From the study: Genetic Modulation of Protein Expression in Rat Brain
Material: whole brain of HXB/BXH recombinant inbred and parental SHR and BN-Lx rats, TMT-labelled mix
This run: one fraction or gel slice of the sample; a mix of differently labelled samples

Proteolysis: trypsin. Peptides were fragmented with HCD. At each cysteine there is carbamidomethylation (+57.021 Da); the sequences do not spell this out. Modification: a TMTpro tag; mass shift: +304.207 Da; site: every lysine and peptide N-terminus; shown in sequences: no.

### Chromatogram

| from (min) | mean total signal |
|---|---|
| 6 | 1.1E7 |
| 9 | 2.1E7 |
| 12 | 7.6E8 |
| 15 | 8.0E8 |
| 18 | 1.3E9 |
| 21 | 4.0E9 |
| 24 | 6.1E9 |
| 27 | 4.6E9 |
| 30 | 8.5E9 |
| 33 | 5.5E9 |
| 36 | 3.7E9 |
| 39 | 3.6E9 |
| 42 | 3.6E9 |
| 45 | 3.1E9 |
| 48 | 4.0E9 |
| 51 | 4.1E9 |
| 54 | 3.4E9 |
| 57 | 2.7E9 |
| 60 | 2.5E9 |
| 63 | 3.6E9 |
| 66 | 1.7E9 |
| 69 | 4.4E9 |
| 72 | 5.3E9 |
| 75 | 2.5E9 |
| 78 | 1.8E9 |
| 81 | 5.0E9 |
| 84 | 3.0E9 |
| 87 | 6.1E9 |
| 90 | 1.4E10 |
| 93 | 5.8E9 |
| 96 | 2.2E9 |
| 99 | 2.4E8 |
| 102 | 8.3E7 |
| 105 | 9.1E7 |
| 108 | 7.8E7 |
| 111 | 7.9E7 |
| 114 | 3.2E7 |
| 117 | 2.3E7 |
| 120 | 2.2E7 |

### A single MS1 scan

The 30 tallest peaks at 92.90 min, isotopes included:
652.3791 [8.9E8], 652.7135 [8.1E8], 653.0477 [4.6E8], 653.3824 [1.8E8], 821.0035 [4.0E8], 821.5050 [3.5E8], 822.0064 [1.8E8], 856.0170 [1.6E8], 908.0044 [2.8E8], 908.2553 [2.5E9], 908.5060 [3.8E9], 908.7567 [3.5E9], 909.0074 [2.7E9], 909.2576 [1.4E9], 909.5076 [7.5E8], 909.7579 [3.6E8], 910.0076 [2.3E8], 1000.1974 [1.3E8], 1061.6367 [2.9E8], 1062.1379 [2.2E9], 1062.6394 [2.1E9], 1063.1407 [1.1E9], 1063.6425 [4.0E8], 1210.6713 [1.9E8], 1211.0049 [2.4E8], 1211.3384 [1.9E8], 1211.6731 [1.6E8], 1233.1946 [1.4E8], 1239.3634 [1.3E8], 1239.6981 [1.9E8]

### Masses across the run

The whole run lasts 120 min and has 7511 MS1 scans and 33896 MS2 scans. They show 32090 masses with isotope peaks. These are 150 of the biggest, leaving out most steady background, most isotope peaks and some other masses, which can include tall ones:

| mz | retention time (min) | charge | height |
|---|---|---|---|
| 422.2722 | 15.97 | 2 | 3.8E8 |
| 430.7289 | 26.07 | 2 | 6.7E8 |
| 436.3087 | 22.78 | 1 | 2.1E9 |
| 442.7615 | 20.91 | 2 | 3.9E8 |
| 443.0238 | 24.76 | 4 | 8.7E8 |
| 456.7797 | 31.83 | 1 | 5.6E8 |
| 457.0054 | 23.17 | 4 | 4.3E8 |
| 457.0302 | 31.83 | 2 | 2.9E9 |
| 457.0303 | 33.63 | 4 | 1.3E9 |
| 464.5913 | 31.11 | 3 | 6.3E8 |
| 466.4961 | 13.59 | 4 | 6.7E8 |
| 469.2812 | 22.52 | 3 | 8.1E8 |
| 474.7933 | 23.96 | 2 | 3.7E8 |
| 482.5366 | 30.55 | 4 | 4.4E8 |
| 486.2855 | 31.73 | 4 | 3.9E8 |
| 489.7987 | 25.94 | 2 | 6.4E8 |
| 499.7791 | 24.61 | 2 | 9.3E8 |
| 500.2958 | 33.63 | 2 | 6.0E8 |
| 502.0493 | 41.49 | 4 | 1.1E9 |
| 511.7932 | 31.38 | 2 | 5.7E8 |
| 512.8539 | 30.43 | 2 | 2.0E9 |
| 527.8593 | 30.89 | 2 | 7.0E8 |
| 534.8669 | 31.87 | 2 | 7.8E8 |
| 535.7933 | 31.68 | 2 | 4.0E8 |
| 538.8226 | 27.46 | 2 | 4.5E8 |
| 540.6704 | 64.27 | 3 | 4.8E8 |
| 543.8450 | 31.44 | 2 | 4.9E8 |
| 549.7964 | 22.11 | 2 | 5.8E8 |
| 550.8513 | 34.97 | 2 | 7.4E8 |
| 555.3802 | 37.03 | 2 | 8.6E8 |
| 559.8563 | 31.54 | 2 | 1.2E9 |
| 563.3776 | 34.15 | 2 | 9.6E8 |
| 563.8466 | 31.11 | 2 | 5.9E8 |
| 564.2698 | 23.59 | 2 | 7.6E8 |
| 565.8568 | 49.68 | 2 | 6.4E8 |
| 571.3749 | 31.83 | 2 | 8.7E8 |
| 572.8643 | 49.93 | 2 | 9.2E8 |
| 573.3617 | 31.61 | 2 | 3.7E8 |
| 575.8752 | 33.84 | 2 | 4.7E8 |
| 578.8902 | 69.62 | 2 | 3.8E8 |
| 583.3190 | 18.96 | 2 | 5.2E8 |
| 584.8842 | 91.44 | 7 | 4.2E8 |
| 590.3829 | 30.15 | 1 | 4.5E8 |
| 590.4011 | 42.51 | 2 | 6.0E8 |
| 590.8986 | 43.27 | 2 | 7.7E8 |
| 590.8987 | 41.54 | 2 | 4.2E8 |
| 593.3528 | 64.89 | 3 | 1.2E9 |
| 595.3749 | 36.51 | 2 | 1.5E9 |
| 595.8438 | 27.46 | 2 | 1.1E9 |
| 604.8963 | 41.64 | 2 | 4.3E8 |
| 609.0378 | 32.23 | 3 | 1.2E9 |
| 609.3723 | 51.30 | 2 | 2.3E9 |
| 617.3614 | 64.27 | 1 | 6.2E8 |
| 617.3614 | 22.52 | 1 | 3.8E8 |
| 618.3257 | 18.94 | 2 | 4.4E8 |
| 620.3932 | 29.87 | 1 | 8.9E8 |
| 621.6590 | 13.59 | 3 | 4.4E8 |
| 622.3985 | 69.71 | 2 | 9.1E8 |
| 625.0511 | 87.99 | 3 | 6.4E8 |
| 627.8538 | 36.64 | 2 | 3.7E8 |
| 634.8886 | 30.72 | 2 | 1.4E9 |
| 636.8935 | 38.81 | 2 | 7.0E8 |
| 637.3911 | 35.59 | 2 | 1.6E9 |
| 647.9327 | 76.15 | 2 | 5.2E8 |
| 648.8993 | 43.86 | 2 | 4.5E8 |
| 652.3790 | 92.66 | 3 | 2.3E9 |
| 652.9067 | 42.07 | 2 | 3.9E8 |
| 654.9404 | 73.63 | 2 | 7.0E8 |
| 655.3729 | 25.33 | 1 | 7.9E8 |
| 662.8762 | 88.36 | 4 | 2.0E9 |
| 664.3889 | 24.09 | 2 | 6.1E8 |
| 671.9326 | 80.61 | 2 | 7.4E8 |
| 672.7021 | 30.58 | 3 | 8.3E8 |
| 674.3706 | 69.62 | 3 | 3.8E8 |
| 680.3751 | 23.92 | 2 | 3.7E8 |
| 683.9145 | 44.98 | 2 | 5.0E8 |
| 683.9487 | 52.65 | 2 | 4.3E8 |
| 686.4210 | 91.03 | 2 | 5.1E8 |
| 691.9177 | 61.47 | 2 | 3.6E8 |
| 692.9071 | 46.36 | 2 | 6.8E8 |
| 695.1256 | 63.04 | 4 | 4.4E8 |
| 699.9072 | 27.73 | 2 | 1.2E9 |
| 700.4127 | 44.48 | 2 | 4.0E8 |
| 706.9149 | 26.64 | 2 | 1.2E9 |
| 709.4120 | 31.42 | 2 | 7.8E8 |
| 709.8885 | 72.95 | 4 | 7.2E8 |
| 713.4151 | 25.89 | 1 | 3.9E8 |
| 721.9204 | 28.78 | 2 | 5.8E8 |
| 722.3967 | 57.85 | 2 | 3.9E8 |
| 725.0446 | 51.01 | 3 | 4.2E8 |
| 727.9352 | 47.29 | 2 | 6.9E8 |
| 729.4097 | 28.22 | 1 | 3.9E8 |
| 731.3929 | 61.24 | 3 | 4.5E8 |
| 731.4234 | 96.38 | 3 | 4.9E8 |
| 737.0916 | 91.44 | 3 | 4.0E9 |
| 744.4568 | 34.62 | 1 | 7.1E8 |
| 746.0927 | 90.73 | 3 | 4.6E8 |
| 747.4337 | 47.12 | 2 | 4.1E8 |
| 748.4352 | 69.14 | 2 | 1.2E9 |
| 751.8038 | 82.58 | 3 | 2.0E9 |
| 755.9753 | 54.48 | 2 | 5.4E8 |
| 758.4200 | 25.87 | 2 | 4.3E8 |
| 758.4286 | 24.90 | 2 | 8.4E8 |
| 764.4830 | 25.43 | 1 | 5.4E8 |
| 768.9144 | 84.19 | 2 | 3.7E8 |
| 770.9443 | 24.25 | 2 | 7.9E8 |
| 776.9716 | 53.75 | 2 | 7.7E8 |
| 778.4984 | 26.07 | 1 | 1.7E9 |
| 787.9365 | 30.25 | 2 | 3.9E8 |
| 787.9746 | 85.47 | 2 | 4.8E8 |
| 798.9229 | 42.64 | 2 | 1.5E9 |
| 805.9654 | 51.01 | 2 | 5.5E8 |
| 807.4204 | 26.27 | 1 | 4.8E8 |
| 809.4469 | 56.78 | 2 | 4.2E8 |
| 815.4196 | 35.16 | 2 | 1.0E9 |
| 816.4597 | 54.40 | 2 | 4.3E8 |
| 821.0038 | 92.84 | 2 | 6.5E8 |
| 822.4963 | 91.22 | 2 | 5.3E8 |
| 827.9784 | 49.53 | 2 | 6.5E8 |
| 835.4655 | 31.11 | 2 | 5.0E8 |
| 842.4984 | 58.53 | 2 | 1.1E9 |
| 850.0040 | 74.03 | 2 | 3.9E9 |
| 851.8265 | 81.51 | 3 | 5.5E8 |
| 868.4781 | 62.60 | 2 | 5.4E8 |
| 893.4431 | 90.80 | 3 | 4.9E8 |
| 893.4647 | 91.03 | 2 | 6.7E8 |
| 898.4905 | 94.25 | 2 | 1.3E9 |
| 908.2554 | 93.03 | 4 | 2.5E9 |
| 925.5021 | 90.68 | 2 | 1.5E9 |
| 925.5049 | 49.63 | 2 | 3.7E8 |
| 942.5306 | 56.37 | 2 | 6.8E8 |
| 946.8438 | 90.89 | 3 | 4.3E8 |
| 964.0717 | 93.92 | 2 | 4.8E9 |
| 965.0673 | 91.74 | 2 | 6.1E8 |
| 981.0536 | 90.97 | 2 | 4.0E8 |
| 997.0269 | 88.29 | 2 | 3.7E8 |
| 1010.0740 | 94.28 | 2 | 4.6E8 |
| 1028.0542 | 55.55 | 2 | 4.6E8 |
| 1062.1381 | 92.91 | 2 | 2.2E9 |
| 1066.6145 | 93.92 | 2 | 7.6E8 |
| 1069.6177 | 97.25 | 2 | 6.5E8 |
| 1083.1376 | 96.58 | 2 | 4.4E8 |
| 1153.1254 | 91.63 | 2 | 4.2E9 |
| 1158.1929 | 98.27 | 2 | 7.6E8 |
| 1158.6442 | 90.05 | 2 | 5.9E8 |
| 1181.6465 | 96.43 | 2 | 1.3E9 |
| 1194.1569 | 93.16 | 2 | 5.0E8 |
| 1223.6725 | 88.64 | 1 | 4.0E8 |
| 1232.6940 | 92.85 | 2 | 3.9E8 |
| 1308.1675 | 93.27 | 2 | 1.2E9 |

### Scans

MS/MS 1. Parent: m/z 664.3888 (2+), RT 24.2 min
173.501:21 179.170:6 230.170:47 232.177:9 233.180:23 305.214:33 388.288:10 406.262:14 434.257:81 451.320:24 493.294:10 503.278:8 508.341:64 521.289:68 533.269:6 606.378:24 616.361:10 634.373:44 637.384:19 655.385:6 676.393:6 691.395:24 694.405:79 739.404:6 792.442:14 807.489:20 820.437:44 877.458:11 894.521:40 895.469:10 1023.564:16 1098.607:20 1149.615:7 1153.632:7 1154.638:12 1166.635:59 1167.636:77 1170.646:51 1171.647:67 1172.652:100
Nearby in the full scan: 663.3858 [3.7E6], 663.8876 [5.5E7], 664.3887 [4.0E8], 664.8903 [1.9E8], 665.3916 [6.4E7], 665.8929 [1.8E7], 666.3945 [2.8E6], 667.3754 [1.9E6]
Labelled peaks:
b1	434.257
y4	694.405
b2	521.289
y2	508.341
b3	634.373
b5	820.437
y6	894.521
whole tag	305.214
b4	691.395
y1	451.320
a3	606.378
y5	807.489
y3	637.384
a1	406.262
a5	792.442
b6	877.458
a2	493.294
b3-H2O	616.361
b2-H2O	503.278
precursor-H2O²⁺	655.385
y4-H2O	676.393
Putative IDs:
- ESIGEGK (confidence 99%)
Protein: Myelin-oligodendrocyte glycoprotein (Mog, Q63345)

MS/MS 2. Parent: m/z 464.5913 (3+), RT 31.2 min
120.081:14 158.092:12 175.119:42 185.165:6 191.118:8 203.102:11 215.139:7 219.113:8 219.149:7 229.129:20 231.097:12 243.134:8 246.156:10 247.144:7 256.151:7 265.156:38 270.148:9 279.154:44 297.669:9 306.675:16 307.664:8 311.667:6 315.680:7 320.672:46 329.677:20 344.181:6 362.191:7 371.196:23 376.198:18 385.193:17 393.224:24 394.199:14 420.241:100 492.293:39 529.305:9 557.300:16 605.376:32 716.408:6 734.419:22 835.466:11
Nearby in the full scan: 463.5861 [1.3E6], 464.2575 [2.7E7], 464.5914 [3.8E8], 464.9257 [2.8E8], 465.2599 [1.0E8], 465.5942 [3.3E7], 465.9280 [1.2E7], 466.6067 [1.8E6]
Labelled peaks:
b1	420.241
b3-H2O²⁺	320.672
b2²⁺	279.154
y1	175.119
y4	492.293
y5	605.376
y3	393.224
y6	734.419
b3²⁺	329.677
y2-NH3	229.129
y3-NH3	376.198
b4-H2O²⁺	385.193
b2	557.300
immonium F	120.081
b4²⁺	394.199
internal-TE	231.097
y1-NH3	158.092
y7	835.466
internal-TE-CO	203.102
y2	246.156
b2-H2O²⁺	270.148
a2	529.305
internal-FA-CO	191.118
internal-FA	219.113
internal-EI	243.134
internal-EI-CO	215.139
internal-VF	247.144
internal-VF-CO	219.149
y6-H2O	716.408
internal-TEI	344.181
Putative IDs:
- DHTEIVFAR (confidence 99%)
Protein: Sodium/potassium-transporting ATPase subunit alpha-2 (Atp1a2, P06686)

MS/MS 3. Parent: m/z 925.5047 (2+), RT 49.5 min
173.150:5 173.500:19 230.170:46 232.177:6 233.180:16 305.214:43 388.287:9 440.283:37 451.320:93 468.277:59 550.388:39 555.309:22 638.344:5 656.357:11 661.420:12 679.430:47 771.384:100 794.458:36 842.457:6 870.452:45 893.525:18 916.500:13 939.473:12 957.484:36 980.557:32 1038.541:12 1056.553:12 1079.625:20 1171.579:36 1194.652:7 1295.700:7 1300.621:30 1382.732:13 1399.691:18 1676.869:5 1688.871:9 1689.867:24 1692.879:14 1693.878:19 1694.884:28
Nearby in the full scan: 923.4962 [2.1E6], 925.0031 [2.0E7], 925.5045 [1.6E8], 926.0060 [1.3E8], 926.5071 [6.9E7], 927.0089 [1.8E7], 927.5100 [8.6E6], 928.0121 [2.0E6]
Labelled peaks:
b4	771.384
y1	451.320
b1	468.277
y3	679.430
b5	870.452
whole tag	305.214
y2	550.388
a1	440.283
b8	1171.579
b6	957.484
y4	794.458
y6	980.557
b9	1300.621
b2	555.309
y7	1079.625
y5	893.525
b10	1399.691
precursor-H2O²⁺	916.500
y10	1382.732
b7-H2O	1038.541
y3-H2O	661.420
b7	1056.553
b6-H2O	939.473
b3	656.357
y9	1295.700
y8	1194.652
a5	842.457
b3-H2O	638.344
Putative IDs:
- YSTDVSVDEVK (confidence 99%)
Protein: Glutamate dehydrogenase 1, mitochondrial (Glud1, P10860)

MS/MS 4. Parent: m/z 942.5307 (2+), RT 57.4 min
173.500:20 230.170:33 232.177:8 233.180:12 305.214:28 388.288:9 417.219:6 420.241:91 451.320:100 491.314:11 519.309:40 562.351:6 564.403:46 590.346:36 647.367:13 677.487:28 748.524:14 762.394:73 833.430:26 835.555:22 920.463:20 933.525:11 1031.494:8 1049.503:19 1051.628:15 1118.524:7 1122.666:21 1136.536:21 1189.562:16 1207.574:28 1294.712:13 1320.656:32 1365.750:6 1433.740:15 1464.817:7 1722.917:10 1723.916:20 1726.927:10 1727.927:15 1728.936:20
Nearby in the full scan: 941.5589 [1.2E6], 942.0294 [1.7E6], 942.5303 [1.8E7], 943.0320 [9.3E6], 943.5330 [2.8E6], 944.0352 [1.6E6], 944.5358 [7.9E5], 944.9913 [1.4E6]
Labelled peaks:
y1	451.320
b1	420.241
b5	762.394
y2	564.403
b2	519.309
b3	590.346
b11	1320.656
b10	1207.574
y3	677.487
whole tag	305.214
b6	833.430
y5	835.555
y8	1122.666
b9	1136.536
b7	920.463
b8	1049.503
b10-H2O	1189.562
b12	1433.740
y7	1051.628
y4	748.524
b4	647.367
y10	1294.712
a2	491.314
precursor-H2O²⁺	933.525
b8-H2O	1031.494
y12	1464.817
b9-H2O	1118.524
y11	1365.750
a3	562.351
Putative IDs:
- DVAGDASESALLK (confidence 99%)
Protein: Sodium/potassium-transporting ATPase subunit alpha-3 (Atp1a3, P06687)

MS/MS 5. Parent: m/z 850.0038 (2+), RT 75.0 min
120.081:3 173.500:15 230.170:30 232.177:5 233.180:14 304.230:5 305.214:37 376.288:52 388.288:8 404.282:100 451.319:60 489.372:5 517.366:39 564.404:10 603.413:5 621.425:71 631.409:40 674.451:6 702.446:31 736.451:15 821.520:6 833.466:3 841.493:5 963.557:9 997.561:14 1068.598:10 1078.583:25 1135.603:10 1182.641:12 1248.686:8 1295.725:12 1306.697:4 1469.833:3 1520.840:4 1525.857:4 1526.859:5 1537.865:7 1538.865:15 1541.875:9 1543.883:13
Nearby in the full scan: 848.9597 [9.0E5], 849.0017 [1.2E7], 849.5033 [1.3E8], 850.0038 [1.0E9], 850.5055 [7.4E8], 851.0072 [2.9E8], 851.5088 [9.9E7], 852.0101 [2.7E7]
Labelled peaks:
b1	404.282
y3	621.425
y1	451.319
a1	376.288
b3	631.409
b2	517.366
whole tag	305.214
b4	702.446
b7	1078.583
y4	736.451
y6	997.561
y8	1182.641
y9	1295.725
b8	1135.603
y7	1068.598
y2	564.404
b6	963.557
b9	1248.686
a4	674.451
a2	489.372
precursor-NH3²⁺	841.493
a3	603.413
y5-NH3	833.466
immonium F	120.081
Putative IDs:
- VINAFNDGLK (confidence 99%)
Protein: Hemoglobin subunit beta-1 (Hbb, P02091) (or a close relative)

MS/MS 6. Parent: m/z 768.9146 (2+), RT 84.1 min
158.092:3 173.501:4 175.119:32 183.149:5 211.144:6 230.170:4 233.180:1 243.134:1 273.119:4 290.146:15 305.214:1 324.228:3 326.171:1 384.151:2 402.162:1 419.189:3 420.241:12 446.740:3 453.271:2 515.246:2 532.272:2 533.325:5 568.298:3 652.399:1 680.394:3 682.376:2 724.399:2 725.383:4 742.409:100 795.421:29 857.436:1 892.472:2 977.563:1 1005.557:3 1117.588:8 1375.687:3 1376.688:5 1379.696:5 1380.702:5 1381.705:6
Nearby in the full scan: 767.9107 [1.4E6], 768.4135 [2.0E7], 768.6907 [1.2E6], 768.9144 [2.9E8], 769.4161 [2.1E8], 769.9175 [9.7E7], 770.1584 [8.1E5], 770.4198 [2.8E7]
Labelled peaks:
y6	742.409
y1	175.119
b4	795.421
y2	290.146
b1	420.241
y9	1117.588
internal-PI	211.144
internal-PI-CO	183.149
b2	533.325
y6-NH3	725.383
y2-NH3	273.119
b3	680.394
y1-NH3	158.092
b6	1005.557
internal-PIIED	568.298
y3	419.189
internal-PII	324.228
internal-PIIE	453.271
y4	532.272
y4-NH3	515.246
y6-H2O	724.399
b5	892.472
a3	652.399
internal-DPI	326.171
whole tag	305.214
y3-NH3	402.162
a6	977.563
internal-IE	243.134
y7	857.436
Putative IDs:
- DLFDPIIEDR (confidence 99%)
Protein: Creatine kinase B-type (Ckb, P07335)

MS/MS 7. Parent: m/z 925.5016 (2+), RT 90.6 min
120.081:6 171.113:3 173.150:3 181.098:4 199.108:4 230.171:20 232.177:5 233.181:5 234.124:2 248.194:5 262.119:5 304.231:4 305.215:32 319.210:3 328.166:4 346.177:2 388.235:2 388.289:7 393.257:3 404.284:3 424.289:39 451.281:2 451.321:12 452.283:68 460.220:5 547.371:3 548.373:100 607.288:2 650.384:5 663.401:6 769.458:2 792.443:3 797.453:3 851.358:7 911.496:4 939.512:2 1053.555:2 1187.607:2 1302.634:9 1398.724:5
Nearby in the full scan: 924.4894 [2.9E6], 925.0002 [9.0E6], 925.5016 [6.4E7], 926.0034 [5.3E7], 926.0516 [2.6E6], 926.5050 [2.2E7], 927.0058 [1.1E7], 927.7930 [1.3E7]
Labelled peaks:
y2	548.373
b1	452.283
a1	424.289
whole tag	305.215
y1	451.321
b8	1302.634
y3	663.401
immonium F	120.081
b3	650.384
internal-FN	262.119
y9	1398.724
internal-PTFN	460.220
internal-PT-H2O	181.098
internal-PT	199.108
internal-PTF-H2O	328.166
b5	911.496
internal-PT-CO	171.113
b4	797.453
y4	792.443
internal-PTFNF	607.288
y6	1053.555
b7	1187.607
y5	939.512
a4	769.458
internal-PTF	346.177
internal-FN-CO	234.124
Putative IDs:
- FPTFNFEDPK (confidence 99%)
Protein: ATP synthase peripheral stalk subunit F6, mitochondrial (Atp5pf, P21571)

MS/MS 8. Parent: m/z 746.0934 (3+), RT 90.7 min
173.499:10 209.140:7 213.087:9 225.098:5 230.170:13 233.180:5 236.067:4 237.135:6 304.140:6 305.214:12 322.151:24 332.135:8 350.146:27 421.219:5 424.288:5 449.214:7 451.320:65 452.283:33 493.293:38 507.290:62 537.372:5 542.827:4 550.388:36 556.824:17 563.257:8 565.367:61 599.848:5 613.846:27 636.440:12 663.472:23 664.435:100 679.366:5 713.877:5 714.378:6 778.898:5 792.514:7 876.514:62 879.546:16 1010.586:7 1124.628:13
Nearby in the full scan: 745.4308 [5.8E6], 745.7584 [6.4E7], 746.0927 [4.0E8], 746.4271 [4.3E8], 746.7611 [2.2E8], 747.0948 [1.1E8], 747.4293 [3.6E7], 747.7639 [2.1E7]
Labelled peaks:
b3	664.435
y1	451.320
b5	876.514
b6²⁺	507.290
b2	565.367
y2	550.388
b1	452.283
b8²⁺	613.846
internal-PDH	350.146
y3	663.472
b7²⁺	556.824
y5	879.546
y7	1124.628
whole tag	305.214
a3	636.440
internal-PD	213.087
internal-PDHVN	563.257
y6	1010.586
y4	792.514
internal-VPDH	449.214
internal-HV-CO	209.140
b10-H2O²⁺+i	714.378
internal-HV	237.135
a1	424.288
b10-H2O²⁺	713.877
b9²⁺	679.366
a2	537.372
Putative IDs:
- FLVPDHVNMSELVK (confidence 99%)
Protein: Microtubule-associated protein 1 light chain 3 alpha (Map1lc3a, Q6XVN8)

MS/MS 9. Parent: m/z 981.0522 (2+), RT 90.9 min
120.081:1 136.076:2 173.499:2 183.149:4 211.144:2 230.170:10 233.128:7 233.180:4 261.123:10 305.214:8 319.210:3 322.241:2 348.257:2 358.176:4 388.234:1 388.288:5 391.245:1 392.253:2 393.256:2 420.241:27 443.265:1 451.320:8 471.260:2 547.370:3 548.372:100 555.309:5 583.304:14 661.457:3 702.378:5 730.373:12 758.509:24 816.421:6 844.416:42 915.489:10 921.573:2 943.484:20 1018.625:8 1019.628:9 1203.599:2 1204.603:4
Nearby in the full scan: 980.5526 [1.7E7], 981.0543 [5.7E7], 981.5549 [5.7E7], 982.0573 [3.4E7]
Labelled peaks:
y2	548.372
b4	844.416
b1	420.241
y4	758.509
b5	943.484
b2	583.304
b3	730.373
internal-PY	261.123
a5	915.489
y6+i	1019.628
whole tag	305.214
y6	1018.625
y1	451.320
internal-PY-CO	233.128
a4	816.421
a3	702.378
a2	555.309
internal-PYP	358.176
internal-PL-CO	183.149
y3	661.457
internal-PL	211.144
y5	921.573
internal-PYPL	471.260
b7	1203.599
immonium Y	136.076
immonium F	120.081
Putative IDs:
- DYFNVPYPLPK (confidence 99%)
Protein: Aminopeptidase (Npepps, F1M9V7)

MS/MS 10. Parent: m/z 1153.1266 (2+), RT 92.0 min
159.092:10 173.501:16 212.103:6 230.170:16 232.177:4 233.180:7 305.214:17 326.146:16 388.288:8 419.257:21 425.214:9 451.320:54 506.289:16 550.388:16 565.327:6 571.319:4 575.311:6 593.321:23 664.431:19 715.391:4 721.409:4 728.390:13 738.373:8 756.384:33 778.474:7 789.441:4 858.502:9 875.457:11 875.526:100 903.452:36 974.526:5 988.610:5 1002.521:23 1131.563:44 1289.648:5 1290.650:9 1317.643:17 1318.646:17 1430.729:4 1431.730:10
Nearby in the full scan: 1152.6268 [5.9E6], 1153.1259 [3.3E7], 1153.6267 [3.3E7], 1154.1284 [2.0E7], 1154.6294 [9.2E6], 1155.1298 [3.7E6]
Labelled peaks:
y5	875.526
y1	451.320
b7	1131.563
b5	903.452
b4	756.384
b3	593.321
b6	1002.521
b1	419.257
y3	664.431
b8+i	1318.646
b8	1317.643
whole tag	305.214
b2	506.289
internal-PNN	326.146
y2	550.388
a4	728.390
a5	875.457
immonium W	159.092
y5-NH3	858.502
internal-PNNV	425.214
b4-H2O	738.373
y4	778.474
internal-PN	212.103
a3	565.327
b3-H2O	575.311
y6	988.610
a6	974.526
a8	1289.648
b9	1430.729
Putative IDs:
- NSSYFVEWIPNNVK (confidence 99%)
Protein: Tubulin beta-2A chain (Tubb2a, P85108) (or a close relative)

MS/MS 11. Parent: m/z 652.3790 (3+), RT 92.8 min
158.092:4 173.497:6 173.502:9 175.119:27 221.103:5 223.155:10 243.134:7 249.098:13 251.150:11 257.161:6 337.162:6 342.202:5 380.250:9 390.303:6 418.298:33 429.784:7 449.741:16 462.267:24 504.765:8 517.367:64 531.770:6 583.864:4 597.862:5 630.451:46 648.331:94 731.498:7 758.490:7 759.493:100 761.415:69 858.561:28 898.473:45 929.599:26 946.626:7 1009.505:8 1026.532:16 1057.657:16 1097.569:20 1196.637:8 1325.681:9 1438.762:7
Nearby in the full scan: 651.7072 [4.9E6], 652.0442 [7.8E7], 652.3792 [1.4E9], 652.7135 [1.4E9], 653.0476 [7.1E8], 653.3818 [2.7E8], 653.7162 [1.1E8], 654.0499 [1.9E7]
Labelled peaks:
b4	759.493
y6	648.331
y7	761.415
b2	517.367
b3	630.451
y8	898.473
b1	418.298
b5	858.561
y1	175.119
b6	929.599
y4	462.267
y10	1097.569
y9	1026.532
b7	1057.657
y8²⁺	449.741
internal-HL	251.150
internal-HL-CO	223.155
y12	1325.681
y9-NH3	1009.505
y9-H2O²⁺	504.765
y11	1196.637
a4	731.498
y13	1438.762
internal-LE	243.134
a1	390.303
y2-NH3	257.161
internal-AQH	337.162
b8²⁺	597.862
internal-VLE	342.202
y1-NH3	158.092
Putative IDs:
- LVLEVAQHLGESTVR (confidence 99%)
Protein: ATP synthase F(1) complex catalytic subunit beta, mitochondrial (Atp5f1b, P10719)

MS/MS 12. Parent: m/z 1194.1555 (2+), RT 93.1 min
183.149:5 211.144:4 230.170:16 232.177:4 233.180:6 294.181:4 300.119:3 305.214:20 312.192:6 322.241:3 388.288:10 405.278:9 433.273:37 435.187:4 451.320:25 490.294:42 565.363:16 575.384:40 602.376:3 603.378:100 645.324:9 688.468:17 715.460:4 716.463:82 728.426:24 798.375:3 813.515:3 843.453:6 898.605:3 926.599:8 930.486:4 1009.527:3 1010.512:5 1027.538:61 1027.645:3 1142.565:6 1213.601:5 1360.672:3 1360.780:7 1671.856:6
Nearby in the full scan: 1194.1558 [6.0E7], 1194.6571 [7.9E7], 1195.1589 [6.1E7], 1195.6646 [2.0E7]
Labelled peaks:
b3	603.378
b4	716.463
y6	1027.538
b2	490.294
a3	575.384
b1	433.273
y1	451.320
y3	728.426
whole tag	305.214
a4	688.468
y2	565.363
internal-PLTFAD	645.324
a1	405.278
b6	926.599
b10	1360.780
y7	1142.565
y4	843.453
y12	1671.856
internal-PLT	312.192
internal-LP-CO	183.149
y6-NH3	1010.512
y8	1213.601
internal-PLT-H2O	294.181
y5	930.486
internal-TFAD	435.187
internal-LP	211.144
internal-DPS	300.119
b7	1027.645
y6-H2O	1009.527
y9	1360.672
b5	813.515
a6	898.605
Putative IDs:
- QGLLPLTFADPSDYNK (confidence 99%)
Protein: Aconitate hydratase, mitochondrial (Aco2, Q9ER34)

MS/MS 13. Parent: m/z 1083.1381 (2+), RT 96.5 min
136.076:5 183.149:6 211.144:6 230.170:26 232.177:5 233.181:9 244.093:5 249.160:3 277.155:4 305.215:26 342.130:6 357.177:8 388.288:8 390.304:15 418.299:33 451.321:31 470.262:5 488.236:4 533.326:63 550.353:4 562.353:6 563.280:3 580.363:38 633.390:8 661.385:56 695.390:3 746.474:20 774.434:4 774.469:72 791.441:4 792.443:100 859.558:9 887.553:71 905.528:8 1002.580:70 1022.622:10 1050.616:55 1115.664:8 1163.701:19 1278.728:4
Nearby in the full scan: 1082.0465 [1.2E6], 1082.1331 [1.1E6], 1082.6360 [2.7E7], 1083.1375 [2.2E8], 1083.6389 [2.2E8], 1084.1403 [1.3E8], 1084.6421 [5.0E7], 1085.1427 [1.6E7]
Labelled peaks:
y4	792.443
b4	774.469
b5	887.553
y6	1002.580
b2	533.326
b3	661.385
b6	1050.616
y2	580.363
b1	418.299
y1	451.321
whole tag	305.215
a4	746.474
b7	1163.701
a1	390.304
a6	1022.622
a5	859.558
y7	1115.664
internal-DQL	357.177
y5	905.528
a3	633.390
internal-IP-CO	183.149
internal-IP	211.144
y2-H2O	562.353
internal-PDE	342.130
internal-DQLI	470.262
internal-DQ	244.093
immonium Y	136.076
y8	1278.728
internal-IY	277.155
y4-H2O	774.434
y3	695.390
internal-IY-CO	249.160
Putative IDs:
- LDQLIYIPLPDEK (confidence 99%)
Protein: Transitional endoplasmic reticulum ATPase (Vcp, P46462)

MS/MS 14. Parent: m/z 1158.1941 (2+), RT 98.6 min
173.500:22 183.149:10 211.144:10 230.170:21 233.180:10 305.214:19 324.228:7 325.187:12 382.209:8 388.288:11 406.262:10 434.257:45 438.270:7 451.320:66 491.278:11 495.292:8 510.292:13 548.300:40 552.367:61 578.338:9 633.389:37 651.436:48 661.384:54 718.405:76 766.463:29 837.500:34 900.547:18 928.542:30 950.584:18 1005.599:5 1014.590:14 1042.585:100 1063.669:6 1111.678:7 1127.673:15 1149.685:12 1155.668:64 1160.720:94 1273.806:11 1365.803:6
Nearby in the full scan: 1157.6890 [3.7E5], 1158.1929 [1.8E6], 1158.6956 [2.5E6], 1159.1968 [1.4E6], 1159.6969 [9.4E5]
Labelled peaks:
b8	1042.585
y8	1160.720
b5	718.405
y1	451.320
b9	1155.668
y2	552.367
b4	661.384
y3	651.436
b1	434.257
b3	548.300
a4	633.389
y5	837.500
b7	928.542
y4	766.463
whole tag	305.214
a7	900.547
y6	950.584
a9	1127.673
a8	1014.590
internal-PLLAD	510.292
internal-PLN	325.187
precursor-NH3²⁺	1149.685
b2	491.278
y9	1273.806
a1	406.262
internal-PL-CO	183.149
internal-PL	211.144
internal-GPLN	382.209
internal-IPL	324.228
internal-PLNI	438.270
y7	1063.669
b11	1365.803
Putative IDs:
- EGGLGPLNIPLLADVTK (confidence 99%)
Protein: Peroxiredoxin-2 (Prdx2, P35704)

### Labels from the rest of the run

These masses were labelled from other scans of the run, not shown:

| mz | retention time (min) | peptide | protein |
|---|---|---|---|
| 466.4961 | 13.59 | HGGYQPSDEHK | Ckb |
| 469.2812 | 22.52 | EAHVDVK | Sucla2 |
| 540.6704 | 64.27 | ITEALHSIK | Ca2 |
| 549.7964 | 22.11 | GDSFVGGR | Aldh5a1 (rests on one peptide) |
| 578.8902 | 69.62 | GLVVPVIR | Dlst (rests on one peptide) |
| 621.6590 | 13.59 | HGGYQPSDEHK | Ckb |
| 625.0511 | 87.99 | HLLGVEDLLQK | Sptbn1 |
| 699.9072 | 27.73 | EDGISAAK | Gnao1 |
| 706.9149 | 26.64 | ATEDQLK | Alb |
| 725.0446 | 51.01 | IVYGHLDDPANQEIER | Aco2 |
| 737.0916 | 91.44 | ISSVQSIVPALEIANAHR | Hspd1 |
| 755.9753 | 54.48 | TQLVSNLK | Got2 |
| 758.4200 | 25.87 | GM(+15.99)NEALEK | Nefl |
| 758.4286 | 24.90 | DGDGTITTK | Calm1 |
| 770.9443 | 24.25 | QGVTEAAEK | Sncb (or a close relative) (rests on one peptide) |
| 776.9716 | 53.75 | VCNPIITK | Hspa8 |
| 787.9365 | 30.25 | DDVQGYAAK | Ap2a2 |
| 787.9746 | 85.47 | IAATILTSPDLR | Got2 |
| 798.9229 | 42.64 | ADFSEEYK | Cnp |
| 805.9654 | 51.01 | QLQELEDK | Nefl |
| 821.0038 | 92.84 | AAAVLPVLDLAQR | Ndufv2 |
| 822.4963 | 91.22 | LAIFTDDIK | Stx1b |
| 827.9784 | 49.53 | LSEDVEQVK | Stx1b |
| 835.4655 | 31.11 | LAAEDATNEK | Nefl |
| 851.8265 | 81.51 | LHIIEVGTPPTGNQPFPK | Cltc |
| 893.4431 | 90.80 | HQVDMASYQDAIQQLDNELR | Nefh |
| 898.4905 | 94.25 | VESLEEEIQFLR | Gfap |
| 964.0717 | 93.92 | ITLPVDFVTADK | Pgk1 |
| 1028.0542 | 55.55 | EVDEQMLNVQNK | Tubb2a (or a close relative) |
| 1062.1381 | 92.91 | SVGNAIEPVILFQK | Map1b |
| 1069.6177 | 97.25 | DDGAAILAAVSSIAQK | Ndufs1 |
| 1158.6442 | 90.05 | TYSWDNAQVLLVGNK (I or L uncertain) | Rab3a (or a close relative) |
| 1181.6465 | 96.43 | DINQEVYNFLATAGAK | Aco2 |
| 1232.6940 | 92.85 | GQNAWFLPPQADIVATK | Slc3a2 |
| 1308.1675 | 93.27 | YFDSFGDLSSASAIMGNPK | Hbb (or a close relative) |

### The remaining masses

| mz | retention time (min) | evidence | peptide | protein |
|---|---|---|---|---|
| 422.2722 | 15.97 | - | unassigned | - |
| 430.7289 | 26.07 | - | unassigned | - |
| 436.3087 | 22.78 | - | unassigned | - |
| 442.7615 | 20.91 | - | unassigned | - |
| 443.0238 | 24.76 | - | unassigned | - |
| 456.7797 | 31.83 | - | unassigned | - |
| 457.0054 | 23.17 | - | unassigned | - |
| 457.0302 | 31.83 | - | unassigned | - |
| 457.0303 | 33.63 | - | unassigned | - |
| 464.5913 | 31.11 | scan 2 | DHTEIVFAR | Atp1a2 |
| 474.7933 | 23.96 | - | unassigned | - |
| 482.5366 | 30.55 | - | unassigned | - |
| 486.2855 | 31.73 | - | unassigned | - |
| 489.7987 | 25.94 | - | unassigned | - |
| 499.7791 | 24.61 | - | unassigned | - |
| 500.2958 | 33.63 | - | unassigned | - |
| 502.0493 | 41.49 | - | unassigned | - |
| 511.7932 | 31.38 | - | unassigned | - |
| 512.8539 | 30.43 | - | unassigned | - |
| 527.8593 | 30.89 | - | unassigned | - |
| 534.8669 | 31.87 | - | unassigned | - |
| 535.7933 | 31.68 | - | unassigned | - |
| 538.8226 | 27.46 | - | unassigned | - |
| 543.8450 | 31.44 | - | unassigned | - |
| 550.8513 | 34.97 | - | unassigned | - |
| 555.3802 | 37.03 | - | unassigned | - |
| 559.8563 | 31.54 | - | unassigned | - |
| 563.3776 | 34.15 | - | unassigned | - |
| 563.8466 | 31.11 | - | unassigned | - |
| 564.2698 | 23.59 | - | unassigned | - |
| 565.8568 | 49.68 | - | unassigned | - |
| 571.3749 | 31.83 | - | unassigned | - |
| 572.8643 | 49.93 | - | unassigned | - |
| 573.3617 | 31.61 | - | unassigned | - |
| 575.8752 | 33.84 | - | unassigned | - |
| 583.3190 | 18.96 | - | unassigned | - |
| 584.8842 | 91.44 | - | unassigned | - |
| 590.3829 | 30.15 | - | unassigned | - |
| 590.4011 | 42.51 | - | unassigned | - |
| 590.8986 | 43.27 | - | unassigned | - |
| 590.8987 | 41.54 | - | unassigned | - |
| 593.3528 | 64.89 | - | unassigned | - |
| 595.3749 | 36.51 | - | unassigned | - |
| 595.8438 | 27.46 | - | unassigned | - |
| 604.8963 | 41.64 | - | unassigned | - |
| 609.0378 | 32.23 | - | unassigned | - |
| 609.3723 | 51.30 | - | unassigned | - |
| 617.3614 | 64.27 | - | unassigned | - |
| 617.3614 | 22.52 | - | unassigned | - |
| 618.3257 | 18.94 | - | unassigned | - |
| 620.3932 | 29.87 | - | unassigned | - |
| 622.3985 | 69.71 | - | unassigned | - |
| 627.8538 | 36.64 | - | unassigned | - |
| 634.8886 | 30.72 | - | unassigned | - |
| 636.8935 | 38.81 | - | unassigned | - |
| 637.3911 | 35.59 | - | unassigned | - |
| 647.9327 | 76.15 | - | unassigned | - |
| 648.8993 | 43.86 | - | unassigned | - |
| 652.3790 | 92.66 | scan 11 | LVLEVAQHLGESTVR | Atp5f1b |
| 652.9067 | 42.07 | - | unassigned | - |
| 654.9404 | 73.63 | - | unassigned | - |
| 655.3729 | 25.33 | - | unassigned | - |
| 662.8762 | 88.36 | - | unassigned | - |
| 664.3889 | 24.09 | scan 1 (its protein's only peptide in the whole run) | ESIGEGK | Mog (rests on one peptide) |
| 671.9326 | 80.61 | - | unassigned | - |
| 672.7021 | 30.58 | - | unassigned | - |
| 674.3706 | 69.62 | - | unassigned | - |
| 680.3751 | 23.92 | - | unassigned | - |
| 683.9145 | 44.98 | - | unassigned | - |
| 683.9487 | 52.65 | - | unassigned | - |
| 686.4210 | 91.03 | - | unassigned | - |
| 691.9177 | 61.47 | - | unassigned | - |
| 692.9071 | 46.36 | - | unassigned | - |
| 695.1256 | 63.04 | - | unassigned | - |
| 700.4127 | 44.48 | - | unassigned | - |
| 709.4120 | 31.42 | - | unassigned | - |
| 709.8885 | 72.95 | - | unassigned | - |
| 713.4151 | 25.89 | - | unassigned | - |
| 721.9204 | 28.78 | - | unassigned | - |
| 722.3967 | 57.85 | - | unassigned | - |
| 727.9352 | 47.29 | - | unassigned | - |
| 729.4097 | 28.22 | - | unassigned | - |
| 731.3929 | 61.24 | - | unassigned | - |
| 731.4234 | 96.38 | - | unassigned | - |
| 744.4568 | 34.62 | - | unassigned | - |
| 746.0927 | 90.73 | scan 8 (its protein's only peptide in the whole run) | FLVPDHVNMSELVK | Map1lc3a (rests on one peptide) |
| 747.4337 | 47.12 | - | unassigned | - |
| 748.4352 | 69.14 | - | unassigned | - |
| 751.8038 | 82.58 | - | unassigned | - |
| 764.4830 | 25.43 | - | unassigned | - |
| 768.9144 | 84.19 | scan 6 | DLFDPIIEDR | Ckb |
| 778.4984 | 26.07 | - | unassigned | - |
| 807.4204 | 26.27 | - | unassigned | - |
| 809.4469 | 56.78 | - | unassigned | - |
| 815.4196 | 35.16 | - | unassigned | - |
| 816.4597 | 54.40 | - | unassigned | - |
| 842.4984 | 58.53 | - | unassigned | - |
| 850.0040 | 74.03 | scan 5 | VINAFNDGLK | Hbb (or a close relative) |
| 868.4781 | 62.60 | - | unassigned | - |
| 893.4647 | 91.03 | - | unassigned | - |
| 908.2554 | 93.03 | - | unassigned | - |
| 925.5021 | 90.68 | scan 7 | FPTFNFEDPK | Atp5pf |
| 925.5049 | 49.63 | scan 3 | YSTDVSVDEVK | Glud1 |
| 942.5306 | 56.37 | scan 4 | DVAGDASESALLK | Atp1a3 |
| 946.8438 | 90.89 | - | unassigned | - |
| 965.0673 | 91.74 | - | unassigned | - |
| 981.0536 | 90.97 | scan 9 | DYFNVPYPLPK | Npepps |
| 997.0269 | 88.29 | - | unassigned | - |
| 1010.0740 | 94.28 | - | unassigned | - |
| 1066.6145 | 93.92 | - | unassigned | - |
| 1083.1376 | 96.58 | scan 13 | LDQLIYIPLPDEK | Vcp |
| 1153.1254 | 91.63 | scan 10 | NSSYFVEWIPNNVK | Tubb2a (or a close relative) |
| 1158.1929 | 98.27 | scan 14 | EGGLGPLNIPLLADVTK | Prdx2 |
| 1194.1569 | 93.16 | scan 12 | QGLLPLTFADPSDYNK | Aco2 |
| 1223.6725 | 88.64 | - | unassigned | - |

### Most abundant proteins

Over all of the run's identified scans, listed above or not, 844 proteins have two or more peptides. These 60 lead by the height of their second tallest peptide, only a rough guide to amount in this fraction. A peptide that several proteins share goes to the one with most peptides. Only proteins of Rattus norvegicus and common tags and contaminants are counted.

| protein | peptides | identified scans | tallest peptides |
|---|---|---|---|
| Hemoglobin subunit beta-1 (Hbb, P02091) | 6 | 40 | 3.9E9 1.2E9 4.1E7 |
| Glyceraldehyde-3-phosphate dehydrogenase (Gapdh, P04797) | 5 | 111 | 4.4E9 9.1E8 9.4E6 |
| Syntaxin-1B (Stx1b, P61265) | 5 | 14 | 6.5E8 5.3E8 4.4E8 |
| Aconitate hydratase, mitochondrial (Aco2, Q9ER34) | 8 | 30 | 1.3E9 5.0E8 4.2E8 |
| Neurofilament light polypeptide (Nefl, P19527) | 7 | 16 | 5.5E8 5.0E8 4.3E8 |
| Aspartate aminotransferase, mitochondrial (Got2, P00507) | 2 | 11 | 5.4E8 4.8E8 |
| Tubulin beta-2A chain (Tubb2a, P85108) (or a close relative) | 10 | 68 | 4.2E9 4.6E8 2.2E8 |
| Creatine kinase B-type (Ckb, P07335) | 5 | 20 | 4.4E8 3.7E8 7.2E7 |
| Fructose-bisphosphate aldolase A (Aldoa, P05065) | 5 | 12 | 4.2E8 3.7E8 1.5E8 |
| NADH-ubiquinone oxidoreductase 75 kDa subunit, mitochondrial (Ndufs1, Q66HF1) | 5 | 13 | 6.5E8 3.4E8 4.7E7 |
| NADH dehydrogenase [ubiquinone] flavoprotein 2, mitochondrial (Ndufv2, P19234) | 2 | 8 | 6.5E8 3.4E8 |
| Clathrin heavy chain 1 (Cltc, P11442) | 12 | 55 | 5.5E8 2.8E8 1.5E8 |
| Heat shock protein HSP 90-alpha (Hsp90aa1, P82995) | 7 | 42 | 6.1E8 2.8E8 1.0E8 |
| Sodium/potassium-transporting ATPase subunit alpha-3 (Atp1a3, P06687) | 6 | 31 | 6.8E8 2.4E8 1.9E8 |
| Alpha-enolase (Eno1, P04764) | 6 | 20 | 2.9E8 2.4E8 1.8E8 |
| Albumin (Alb, P02770) | 4 | 13 | 1.2E9 2.3E8 1.6E8 |
| Sodium/potassium-transporting ATPase subunit alpha-2 (Atp1a2, P06686) | 11 | 61 | 6.3E8 2.2E8 9.7E7 |
| Microtubule-associated protein 1B (Map1b, P15205) | 13 | 30 | 2.2E9 2.2E8 4.5E7 |
| ATP synthase F(1) complex subunit alpha, mitochondrial (Atp5f1a, P15999) | 8 | 30 | 3.2E8 2.2E8 1.5E8 |
| Dynamin-1 (Dnm1, P21575) | 9 | 25 | 3.6E8 2.2E8 4.3E7 |
| Spectrin alpha chain, non-erythrocytic 1 (Sptan1, P16086) | 15 | 40 | 2.8E8 2.1E8 1.5E8 |
| Calmodulin-1 (Calm1, P0DP29) | 6 | 16 | 8.4E8 2.1E8 2.1E7 |
| Glial fibrillary acidic protein (Gfap, P47819) | 7 | 23 | 1.3E9 1.9E8 1.2E8 |
| 14-3-3 protein theta (Ywhaq, P68255) | 6 | 18 | 2.0E8 1.9E8 1.8E8 |
| Phosphoglycerate mutase 1 (Pgam1, P25113) | 3 | 14 | 3.6E8 1.9E8 3.0E7 |
| Non-selective voltage-gated ion channel VDAC1 (Vdac1, Q9Z2L0) | 6 | 40 | 1.8E8 1.7E8 1.0E8 |
| Cytoplasmic dynein 1 heavy chain 1 (Dync1h1, P38650) | 20 | 33 | 3.3E8 1.6E8 1.5E8 |
| Gamma-enolase (Eno2, P07323) | 3 | 11 | 3.0E8 1.6E8 1.1E8 |
| Transitional endoplasmic reticulum ATPase (Vcp, P46462) | 5 | 22 | 4.4E8 1.5E8 2.7E7 |
| Heat shock 70 kDa protein 4L (Hspa4l, F7F2F3) | 5 | 10 | 1.8E8 1.5E8 6.6E7 |
| Synaptosomal-associated protein 25 (Snap25, P60881) | 7 | 50 | 1.9E8 1.4E8 1.4E8 |
| Neuron-specific calcium-binding protein hippocalcin (Hpca, P84076) | 2 | 13 | 3.6E8 1.4E8 |
| Cofilin-1 (Cfl1, P45592) | 4 | 9 | 2.4E8 1.4E8 1.3E8 |
| Spectrin beta chain (Sptbn1, A6JQC5) | 17 | 53 | 6.4E8 1.3E8 5.6E7 |
| Microtubule-associated protein 2 (Map2, P15146) | 16 | 31 | 2.0E8 1.3E8 9.9E7 |
| Microtubule-associated protein 1A (Map1a, P34926) | 9 | 18 | 1.9E8 1.3E8 1.1E8 |
| Alpha-actinin-1 (Actn1, Q9Z1P2) | 7 | 18 | 1.6E8 1.3E8 9.6E7 |
| Transcription elongation factor A like 3 (Tceal6, M0RBL8) | 2 | 7 | 1.3E8 1.3E8 |
| Neurofilament heavy polypeptide (Nefh, P16884) | 5 | 12 | 4.9E8 1.2E8 4.9E7 |
| Ras-related protein Rab-3A (Rab3a, P63012) | 2 | 11 | 5.9E8 1.2E8 |
| Polyadenylate-binding protein 1 (Pabpc1, Q9EPH8) | 6 | 14 | 1.2E8 1.1E8 4.0E7 |
| V-type proton ATPase subunit B, brain isoform (Atp6v1b2, P62815) | 5 | 14 | 2.8E8 1.1E8 5.6E7 |
| Contactin-1 (Cntn1, Q63198) | 4 | 14 | 1.4E8 1.1E8 4.1E7 |
| Drebrin (Dbn1, Q07266) | 4 | 9 | 1.1E8 1.1E8 5.8E6 |
| Isoform 2 of Ankyrin repeat and sterile alpha motif domain-containing protein 1B (Anks1b, P0C6S7-2) (or a close relative) | 3 | 6 | 3.0E8 1.1E8 5.7E6 |
| Band 4.1-like protein 1 (Epb41l1, Q9WTP0) | 4 | 18 | 2.0E8 1.0E8 8.1E7 |
| AP-2 complex subunit alpha-2 (Ap2a2, P18484) | 4 | 7 | 3.9E8 1.0E8 1.9E7 |
| V-type proton ATPase subunit F (Atp6v1f, P50408) | 2 | 5 | 1.0E8 9.7E7 |
| Aminopeptidase (Npepps, F1M9V7) | 4 | 7 | 4.0E8 9.0E7 1.1E7 |
| calcium/calmodulin-dependent protein kinase (Camk2b, A6IKR9) | 3 | 14 | 1.2E8 8.8E7 3.5E6 |
| Synapsin-2 (Syn2, Q63537) | 5 | 17 | 1.7E8 8.2E7 3.3E7 |
| Plasma membrane calcium-transporting ATPase 2 (Atp2b2, P11506) | 8 | 22 | 2.1E8 7.9E7 1.7E7 |
| 2-oxoglutarate dehydrogenase complex component E1 (Ogdh, Q5XI78) | 3 | 7 | 2.3E8 7.7E7 2.0E6 |
| 60 kDa heat shock protein, mitochondrial (Hspd1, P63039) | 2 | 6 | 4.0E9 7.4E7 |
| Triosephosphate isomerase (Tpi1, P48500) | 3 | 5 | 8.6E7 7.3E7 4.8E7 |
| AP-2 complex subunit alpha (Ap2a1, A0A8I6A4J2) | 5 | 12 | 3.1E8 7.1E7 1.0E7 |
| Succinate dehydrogenase [ubiquinone] flavoprotein subunit, mitochondrial (Sdha, Q920L2) | 3 | 12 | 1.2E8 7.0E7 1.3E7 |
| V-type proton ATPase subunit G (Atp6v1g2, F7EMR7) | 3 | 16 | 2.1E8 6.7E7 4.6E6 |
| NADH dehydrogenase [ubiquinone] flavoprotein 1, mitochondrial (Ndufv1, A0A8I6ALF5) | 2 | 8 | 1.9E8 6.6E7 |
| Protein kinase C and casein kinase substrate in neurons protein 1 (Pacsin1, Q9Z0W5) | 4 | 10 | 2.5E8 6.5E7 3.4E6 |